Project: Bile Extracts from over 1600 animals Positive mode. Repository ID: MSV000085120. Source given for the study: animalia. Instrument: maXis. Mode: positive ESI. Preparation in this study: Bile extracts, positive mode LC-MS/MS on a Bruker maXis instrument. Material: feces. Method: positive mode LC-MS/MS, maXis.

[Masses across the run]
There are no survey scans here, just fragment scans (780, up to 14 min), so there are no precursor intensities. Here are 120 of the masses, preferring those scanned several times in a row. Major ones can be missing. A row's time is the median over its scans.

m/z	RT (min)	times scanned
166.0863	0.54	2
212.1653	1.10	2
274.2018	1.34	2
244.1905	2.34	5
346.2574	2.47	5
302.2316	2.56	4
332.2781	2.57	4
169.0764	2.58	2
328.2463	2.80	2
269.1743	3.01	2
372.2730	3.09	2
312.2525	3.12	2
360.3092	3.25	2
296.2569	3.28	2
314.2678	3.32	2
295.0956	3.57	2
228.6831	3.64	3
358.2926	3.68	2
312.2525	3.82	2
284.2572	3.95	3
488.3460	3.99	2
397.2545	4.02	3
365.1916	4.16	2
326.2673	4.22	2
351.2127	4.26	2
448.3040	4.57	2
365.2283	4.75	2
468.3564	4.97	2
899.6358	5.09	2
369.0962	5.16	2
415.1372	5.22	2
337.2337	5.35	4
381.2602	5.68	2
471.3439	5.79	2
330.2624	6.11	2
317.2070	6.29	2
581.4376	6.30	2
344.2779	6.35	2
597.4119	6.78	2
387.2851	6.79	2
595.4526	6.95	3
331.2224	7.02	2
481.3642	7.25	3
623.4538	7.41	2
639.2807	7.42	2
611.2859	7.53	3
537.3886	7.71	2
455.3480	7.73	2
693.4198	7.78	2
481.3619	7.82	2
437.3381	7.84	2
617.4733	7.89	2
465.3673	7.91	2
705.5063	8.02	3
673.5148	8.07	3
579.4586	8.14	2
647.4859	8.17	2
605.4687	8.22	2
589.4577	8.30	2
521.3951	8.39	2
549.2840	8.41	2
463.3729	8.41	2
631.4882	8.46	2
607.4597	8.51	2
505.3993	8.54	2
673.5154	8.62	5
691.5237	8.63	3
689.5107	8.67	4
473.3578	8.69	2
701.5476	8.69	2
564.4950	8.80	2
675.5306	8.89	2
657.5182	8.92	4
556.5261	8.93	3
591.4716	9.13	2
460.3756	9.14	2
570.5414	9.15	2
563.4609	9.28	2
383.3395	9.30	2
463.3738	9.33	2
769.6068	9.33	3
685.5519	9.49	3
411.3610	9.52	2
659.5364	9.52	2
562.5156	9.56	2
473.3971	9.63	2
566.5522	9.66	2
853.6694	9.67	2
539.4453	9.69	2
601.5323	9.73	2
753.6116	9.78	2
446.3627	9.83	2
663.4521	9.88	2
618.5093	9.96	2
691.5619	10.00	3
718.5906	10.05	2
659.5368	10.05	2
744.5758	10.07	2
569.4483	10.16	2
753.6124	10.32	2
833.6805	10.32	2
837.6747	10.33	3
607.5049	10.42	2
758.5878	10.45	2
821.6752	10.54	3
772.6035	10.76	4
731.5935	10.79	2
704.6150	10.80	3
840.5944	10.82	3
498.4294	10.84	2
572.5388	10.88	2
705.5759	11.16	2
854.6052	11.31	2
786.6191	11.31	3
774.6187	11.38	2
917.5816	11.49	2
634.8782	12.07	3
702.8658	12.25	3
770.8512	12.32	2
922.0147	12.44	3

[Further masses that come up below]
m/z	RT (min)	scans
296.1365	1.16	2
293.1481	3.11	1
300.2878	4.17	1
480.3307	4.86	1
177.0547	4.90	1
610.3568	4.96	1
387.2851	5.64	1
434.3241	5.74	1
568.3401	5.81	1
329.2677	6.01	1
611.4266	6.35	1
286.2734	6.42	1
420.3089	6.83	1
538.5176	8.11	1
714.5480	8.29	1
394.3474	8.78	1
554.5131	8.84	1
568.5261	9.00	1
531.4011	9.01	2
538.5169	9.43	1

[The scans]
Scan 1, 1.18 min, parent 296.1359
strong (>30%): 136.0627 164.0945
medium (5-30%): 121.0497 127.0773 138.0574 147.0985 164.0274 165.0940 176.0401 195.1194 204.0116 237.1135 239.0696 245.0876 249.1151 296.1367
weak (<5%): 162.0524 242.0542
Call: [M+H]+ of C12H17N5O4; a weak lead is n6-ethyladenosine, CCNc1ncnc2c1ncn2C1OC(CO)C(O)C1O or something close to it. (p = 0.56). Class: Purine nucleosides.
Ranked candidates for C12H17N5O4 [M+H]+: n6-ethyladenosine, CCNc1ncnc2c1ncn2C1OC(CO)C(O)C1O: 0.23; N6,N6-Dimethyladenosine, CN(C)c1ncnc2c1ncn2C1OC(CO)C(O)C1O: 0.04; none of these: 0.73

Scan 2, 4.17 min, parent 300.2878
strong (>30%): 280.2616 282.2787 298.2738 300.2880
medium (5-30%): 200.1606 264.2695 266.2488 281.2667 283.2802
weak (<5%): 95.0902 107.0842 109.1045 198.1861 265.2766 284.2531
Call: Tentatively the lipid SPB 18:1;O2 (C18H37NO2, [M+H]+).

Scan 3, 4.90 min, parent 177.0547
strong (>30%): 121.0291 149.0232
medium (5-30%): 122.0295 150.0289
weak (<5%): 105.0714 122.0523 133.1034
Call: Tentatively Monoethyl phthalate, CCOC(=O)c1ccccc1C(=O)O (C10H10O4, [M+H-H2O]+). (p = 0.59).
Ranked candidates for C10H10O4 [M+H-H2O]+: Monoethyl phthalate, CCOC(=O)c1ccccc1C(=O)O: 0.59; none of these: 0.41

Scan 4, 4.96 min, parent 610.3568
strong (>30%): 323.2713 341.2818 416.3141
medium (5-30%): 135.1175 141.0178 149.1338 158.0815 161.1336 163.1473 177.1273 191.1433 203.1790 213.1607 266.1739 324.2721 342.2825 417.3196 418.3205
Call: [M+H]+ of C32H51NO10; a weak lead is CC(CCC(=O)NCC(=O)O)C1CCC2C3CCC4CC(OC5OC(C(=O)O)C(O)C(O)C5O)CCC4(C)C3CCC12C or something close to it. (p = 0.57)

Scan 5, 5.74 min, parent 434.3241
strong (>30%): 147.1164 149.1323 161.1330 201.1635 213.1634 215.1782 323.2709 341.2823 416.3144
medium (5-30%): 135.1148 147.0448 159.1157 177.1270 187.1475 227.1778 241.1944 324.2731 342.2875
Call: [M+H]+ of C26H43NO4. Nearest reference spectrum Glycolithocholic acid, C1CC2(C)C(C(C)CCC(=O)NCC(=O)O)CCC2C2CCC3CC(O)CCC3(C)C12; the fit is partial, so an isomer is as likely.

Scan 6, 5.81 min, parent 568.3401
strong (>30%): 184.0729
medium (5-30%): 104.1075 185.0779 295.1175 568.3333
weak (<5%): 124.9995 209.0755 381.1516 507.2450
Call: Level 3: LPC 22:6 | C30H50NO7P | [M+H]+.

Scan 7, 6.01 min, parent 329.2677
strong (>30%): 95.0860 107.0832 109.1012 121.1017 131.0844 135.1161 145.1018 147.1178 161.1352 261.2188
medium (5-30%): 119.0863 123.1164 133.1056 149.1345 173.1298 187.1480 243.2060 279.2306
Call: Tentatively the lipid FA 18:1;O2 methyl ester (C19H36O4, [M+H]+). (p = 0.55)

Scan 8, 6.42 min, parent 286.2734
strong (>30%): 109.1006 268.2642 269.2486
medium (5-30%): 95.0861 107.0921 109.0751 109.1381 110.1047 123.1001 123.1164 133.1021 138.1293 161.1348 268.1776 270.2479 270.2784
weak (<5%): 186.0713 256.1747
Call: [M+H]+ of C17H35NO2; a weak lead is Pentadecanoyl Ethanolamide, CCCCCCCCCCCCCCC(=O)NCCO or something close to it. (p = 0.58).
Ranked candidates for C17H35NO2 [M+H]+: Pentadecanoyl Ethanolamide, CCCCCCCCCCCCCCC(=O)NCCO: 0.14; none of these: 0.86

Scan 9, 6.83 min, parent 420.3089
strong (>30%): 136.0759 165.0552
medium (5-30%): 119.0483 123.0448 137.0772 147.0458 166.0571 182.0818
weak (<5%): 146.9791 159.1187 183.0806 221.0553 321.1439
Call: [M+H]+ of Tyr-C16:0 (C25H41NO4); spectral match. CCCCCCCCCCCCCCCC(=O)NC(Cc1ccc(O)cc1)C(=O)O Chain isomers are possible.

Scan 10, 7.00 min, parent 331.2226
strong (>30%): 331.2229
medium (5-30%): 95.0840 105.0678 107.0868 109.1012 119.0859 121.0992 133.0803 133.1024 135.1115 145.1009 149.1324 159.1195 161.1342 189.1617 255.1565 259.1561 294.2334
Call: Tentatively the lipid FA 18:3;O methyl ester (C19H32O3, [M+Na]+). This ion alone may not settle the call. (p = 0.68)

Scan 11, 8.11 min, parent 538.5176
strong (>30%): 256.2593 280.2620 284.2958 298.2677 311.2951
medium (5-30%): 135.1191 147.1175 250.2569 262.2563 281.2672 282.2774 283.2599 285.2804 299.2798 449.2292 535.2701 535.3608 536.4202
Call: Tentatively the lipid Cer 34:1;O2 (C34H67NO3, [M+H]+). (p = 0.56)

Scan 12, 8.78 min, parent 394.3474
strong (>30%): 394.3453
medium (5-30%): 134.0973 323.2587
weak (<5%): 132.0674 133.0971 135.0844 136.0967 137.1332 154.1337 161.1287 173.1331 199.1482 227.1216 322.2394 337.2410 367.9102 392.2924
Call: Likely DODPA, CC(C)(C)CC(C)(C)c1ccc(Nc2ccc(C(C)(C)CC(C)(C)C)cc2)cc1 (C28H43N, [M+H]+). (p = 0.72).
Ranked candidates for C28H43N [M+H]+: DODPA, CC(C)(C)CC(C)(C)c1ccc(Nc2ccc(C(C)(C)CC(C)(C)C)cc2)cc1: 0.72; none of these: 0.28

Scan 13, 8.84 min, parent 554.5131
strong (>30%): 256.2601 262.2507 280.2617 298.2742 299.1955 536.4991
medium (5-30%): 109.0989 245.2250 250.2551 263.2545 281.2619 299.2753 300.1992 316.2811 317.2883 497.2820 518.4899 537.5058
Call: Tentatively the lipid Cer 34:1;O3 (C34H67NO4, [M+H]+). (p = 0.60)

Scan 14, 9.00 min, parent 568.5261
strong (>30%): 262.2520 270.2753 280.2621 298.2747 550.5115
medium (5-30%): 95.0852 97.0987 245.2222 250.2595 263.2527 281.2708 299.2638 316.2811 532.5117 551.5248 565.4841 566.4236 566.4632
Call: Tentatively the lipid Cer 35:1;O3 (C35H69NO4, [M+H]+). (p = 0.58)

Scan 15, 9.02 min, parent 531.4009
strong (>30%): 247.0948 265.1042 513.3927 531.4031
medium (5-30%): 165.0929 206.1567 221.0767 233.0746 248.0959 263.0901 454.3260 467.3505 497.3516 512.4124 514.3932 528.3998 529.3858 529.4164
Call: [M+H]+ of C33H54O5; a weak lead is vitamin e succinate, Cc1c(C)c2c(c(C)c1OC(=O)CCC(=O)O)CCC(C)(CCCC(C)CCCC(C)CCCC(C)C)O2 or something close to it. (p = 0.56)

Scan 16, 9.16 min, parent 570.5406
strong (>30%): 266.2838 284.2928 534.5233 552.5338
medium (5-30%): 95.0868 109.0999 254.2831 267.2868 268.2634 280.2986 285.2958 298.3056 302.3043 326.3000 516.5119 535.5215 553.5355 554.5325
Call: Tentatively the lipid Cer 35:0;O3 (C35H71NO4, [M+H]+). (p = 0.52)

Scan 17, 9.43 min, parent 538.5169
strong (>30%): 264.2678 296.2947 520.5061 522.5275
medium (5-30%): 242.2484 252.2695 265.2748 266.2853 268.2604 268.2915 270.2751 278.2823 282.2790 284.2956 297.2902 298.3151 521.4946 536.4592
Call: Level 3: Cer 18:1;O2/16:0 | C34H67NO3 | [M+H]+.

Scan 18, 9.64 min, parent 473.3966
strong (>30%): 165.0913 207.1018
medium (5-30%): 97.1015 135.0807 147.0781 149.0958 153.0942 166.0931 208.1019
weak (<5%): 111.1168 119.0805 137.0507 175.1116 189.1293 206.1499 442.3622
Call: [M+H]+ of C31H52O3; a weak lead is alpha-TOCHOPHERYL ACETATE, CC(=O)Oc1c(C)c(C)c2c(c1C)CCC(C)(CCCC(C)CCCC(C)CCCC(C)C)O2 or something close to it. (p = 0.66)

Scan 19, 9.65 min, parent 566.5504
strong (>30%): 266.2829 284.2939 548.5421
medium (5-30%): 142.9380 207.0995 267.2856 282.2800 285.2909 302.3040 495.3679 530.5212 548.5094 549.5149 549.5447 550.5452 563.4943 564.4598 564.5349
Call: Likely the lipid Cer 36:1;O2 (C36H71NO3, [M+H]+). (p = 0.74)

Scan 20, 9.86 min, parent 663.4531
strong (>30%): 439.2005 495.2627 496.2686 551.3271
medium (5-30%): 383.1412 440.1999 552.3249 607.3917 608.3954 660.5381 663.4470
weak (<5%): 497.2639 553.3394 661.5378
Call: Tris(2,4-di-tert-butylphenyl)phosphate, C42H63O4P, [M+H]+, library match (level 2). SMILES CC(C)(C)c1ccc(OP(=O)(Oc2ccc(C(C)(C)C)cc2C(C)(C)C)Oc2ccc(C(C)(C)C)cc2C(C)(C)C)c(C(C)(C)C)c1

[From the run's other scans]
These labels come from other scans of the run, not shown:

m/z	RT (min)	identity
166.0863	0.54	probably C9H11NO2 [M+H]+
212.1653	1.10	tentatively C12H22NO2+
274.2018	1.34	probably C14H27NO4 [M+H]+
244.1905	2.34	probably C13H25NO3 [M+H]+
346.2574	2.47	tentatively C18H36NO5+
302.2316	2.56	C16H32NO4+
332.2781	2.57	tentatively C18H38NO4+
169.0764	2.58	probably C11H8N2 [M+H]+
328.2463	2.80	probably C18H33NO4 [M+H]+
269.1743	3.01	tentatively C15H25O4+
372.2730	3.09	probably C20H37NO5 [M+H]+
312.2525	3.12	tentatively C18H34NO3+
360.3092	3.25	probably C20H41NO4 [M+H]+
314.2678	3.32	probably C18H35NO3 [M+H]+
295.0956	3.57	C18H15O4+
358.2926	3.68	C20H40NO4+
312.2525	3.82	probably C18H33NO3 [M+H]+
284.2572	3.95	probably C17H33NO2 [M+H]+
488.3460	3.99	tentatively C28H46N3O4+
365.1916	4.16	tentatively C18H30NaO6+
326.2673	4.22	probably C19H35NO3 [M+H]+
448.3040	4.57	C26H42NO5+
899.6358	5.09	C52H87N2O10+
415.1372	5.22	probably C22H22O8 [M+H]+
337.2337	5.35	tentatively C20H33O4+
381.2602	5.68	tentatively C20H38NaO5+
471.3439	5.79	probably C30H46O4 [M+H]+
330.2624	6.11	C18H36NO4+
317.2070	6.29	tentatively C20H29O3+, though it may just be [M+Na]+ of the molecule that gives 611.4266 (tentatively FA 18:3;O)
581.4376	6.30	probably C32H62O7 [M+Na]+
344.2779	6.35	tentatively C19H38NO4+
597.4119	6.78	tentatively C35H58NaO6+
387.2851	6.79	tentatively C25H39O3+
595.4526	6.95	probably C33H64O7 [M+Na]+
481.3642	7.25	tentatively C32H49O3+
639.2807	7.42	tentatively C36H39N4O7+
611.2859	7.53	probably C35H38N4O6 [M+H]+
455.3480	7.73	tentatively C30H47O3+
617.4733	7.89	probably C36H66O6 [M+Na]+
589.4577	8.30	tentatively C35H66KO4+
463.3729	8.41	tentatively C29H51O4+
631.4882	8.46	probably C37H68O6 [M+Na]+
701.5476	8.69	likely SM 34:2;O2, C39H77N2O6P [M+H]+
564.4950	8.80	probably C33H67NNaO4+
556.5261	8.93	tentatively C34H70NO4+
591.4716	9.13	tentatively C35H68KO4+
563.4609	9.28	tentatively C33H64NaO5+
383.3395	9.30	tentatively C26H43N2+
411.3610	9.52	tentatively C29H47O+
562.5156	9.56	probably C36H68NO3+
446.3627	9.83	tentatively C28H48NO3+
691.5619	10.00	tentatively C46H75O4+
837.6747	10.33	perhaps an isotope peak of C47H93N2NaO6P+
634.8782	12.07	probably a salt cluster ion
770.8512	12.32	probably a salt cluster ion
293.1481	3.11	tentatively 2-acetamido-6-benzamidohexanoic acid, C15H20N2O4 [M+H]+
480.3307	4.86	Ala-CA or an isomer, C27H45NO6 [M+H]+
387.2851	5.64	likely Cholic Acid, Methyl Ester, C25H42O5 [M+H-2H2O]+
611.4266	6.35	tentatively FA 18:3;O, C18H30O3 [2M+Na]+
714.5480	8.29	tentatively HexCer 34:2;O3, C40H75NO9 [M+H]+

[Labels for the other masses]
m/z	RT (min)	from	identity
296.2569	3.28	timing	probably [M+H-H2O]+ of the molecule that gives 314.2678 (C18H35NO3)
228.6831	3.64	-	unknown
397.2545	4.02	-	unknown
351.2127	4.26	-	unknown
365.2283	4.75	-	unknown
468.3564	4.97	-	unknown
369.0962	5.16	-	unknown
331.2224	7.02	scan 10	tentatively FA 18:3;O methyl ester, C19H32O3 [M+Na]+
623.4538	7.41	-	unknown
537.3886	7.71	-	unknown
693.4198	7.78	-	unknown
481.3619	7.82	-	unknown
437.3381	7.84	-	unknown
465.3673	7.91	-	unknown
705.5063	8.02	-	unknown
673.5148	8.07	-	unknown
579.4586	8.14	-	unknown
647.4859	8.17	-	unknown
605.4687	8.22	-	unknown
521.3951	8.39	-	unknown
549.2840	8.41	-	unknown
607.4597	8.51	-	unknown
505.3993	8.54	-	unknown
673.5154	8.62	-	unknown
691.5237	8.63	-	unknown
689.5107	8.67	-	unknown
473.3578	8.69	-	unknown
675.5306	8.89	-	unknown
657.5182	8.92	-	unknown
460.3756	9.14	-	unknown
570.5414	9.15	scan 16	tentatively Cer 35:0;O3, C35H71NO4 [M+H]+
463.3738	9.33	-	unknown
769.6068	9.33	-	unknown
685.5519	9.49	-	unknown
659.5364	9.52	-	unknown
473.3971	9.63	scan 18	tentatively alpha-TOCHOPHERYL ACETATE or an isomer, C31H52O3 [M+H]+
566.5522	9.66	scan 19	likely Cer 36:1;O2, C36H71NO3 [M+H]+
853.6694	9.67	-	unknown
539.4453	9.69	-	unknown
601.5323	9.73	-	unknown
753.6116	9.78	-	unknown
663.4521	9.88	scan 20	putatively Tris(2,4-di-tert-butylphenyl)phosphate, C42H63O4P [M+H]+, usually a lab contaminant
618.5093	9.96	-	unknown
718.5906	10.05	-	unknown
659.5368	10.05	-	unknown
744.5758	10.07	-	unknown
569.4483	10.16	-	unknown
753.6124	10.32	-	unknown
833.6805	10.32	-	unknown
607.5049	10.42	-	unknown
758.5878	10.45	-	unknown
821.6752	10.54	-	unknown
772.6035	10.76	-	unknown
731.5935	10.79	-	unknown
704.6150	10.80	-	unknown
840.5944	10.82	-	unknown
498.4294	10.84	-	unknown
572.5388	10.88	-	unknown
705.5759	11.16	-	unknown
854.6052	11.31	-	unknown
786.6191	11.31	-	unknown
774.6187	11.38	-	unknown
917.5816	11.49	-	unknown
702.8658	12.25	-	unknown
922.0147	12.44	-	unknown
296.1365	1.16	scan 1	tentatively n6-ethyladenosine or an isomer, C12H17N5O4 [M+H]+
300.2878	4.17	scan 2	tentatively SPB 18:1;O2, C18H37NO2 [M+H]+
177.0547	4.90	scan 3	tentatively Monoethyl phthalate, C10H10O4 [M+H-H2O]+, usually a lab contaminant
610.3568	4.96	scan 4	tentatively CC(CCC(=O)NCC(=O)O)C1CCC2C3CCC4CC(OC5OC(C(=O)O)C(O)C(O)C5O)CCC4(C)C3CCC12C or an isomer, C32H51NO10 [M+H]+
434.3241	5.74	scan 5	tentatively Glycolithocholic acid or an isomer, C26H43NO4 [M+H]+
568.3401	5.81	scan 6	LPC 22:6, C30H50NO7P [M+H]+
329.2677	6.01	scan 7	tentatively FA 18:1;O2 methyl ester, C19H36O4 [M+H]+
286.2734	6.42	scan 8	tentatively Pentadecanoyl Ethanolamide or an isomer, C17H35NO2 [M+H]+
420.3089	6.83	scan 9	putatively Tyr-C16:0 or an isomer, C25H41NO4 [M+H]+
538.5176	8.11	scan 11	tentatively Cer 34:1;O2, C34H67NO3 [M+H]+
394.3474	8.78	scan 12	likely DODPA, C28H43N [M+H]+, usually a lab contaminant
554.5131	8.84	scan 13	tentatively Cer 34:1;O3, C34H67NO4 [M+H]+
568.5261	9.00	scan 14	tentatively Cer 35:1;O3, C35H69NO4 [M+H]+
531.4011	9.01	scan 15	tentatively vitamin e succinate or an isomer, C33H54O5 [M+H]+
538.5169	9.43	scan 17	Cer 18:1;O2/16:0, C34H67NO3 [M+H]+

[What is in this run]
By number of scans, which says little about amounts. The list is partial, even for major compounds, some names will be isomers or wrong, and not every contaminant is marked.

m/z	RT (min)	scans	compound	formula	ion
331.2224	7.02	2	tentatively FA 18:3;O methyl ester	C19H32O3	[M+Na]+
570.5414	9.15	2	tentatively Cer 35:0;O3	C35H71NO4	[M+H]+
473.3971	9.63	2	tentatively alpha-TOCHOPHERYL ACETATE or an isomer	C31H52O3	[M+H]+
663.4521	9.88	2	putatively Tris(2,4-di-tert-butylphenyl)phosphate, usually a lab contaminant	C42H63O4P	[M+H]+
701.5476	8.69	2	likely SM 34:2;O2	C39H77N2O6P	[M+H]+
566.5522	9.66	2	likely Cer 36:1;O2	C36H71NO3	[M+H]+
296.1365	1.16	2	tentatively n6-ethyladenosine or an isomer	C12H17N5O4	[M+H]+
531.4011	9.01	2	tentatively vitamin e succinate or an isomer	C33H54O5	[M+H]+
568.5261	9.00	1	tentatively Cer 35:1;O3	C35H69NO4	[M+H]+
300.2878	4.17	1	tentatively SPB 18:1;O2	C18H37NO2	[M+H]+
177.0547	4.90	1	tentatively Monoethyl phthalate, usually a lab contaminant	C10H10O4	[M+H-H2O]+
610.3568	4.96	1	tentatively CC(CCC(=O)NCC(=O)O)C1CCC2C3CCC4CC(OC5OC(C(=O)O)C(O)C(O)C5O)CCC4(C)C3CCC12C or an isomer	C32H51NO10	[M+H]+
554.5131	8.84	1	tentatively Cer 34:1;O3	C34H67NO4	[M+H]+
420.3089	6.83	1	putatively Tyr-C16:0 or an isomer	C25H41NO4	[M+H]+
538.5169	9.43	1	Cer 18:1;O2/16:0	C34H67NO3	[M+H]+
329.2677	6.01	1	tentatively FA 18:1;O2 methyl ester	C19H36O4	[M+H]+
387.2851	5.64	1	likely Cholic Acid, Methyl Ester	C25H42O5	[M+H-2H2O]+
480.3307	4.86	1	Ala-CA or an isomer	C27H45NO6	[M+H]+
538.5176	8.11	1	tentatively Cer 34:1;O2	C34H67NO3	[M+H]+
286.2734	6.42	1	tentatively Pentadecanoyl Ethanolamide or an isomer	C17H35NO2	[M+H]+
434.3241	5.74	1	tentatively Glycolithocholic acid or an isomer	C26H43NO4	[M+H]+
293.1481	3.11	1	tentatively 2-acetamido-6-benzamidohexanoic acid	C15H20N2O4	[M+H]+
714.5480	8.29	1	tentatively HexCer 34:2;O3	C40H75NO9	[M+H]+
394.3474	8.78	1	likely DODPA, usually a lab contaminant	C28H43N	[M+H]+
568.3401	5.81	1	LPC 22:6	C30H50NO7P	[M+H]+
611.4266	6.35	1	tentatively FA 18:3;O	C18H30O3	[2M+Na]+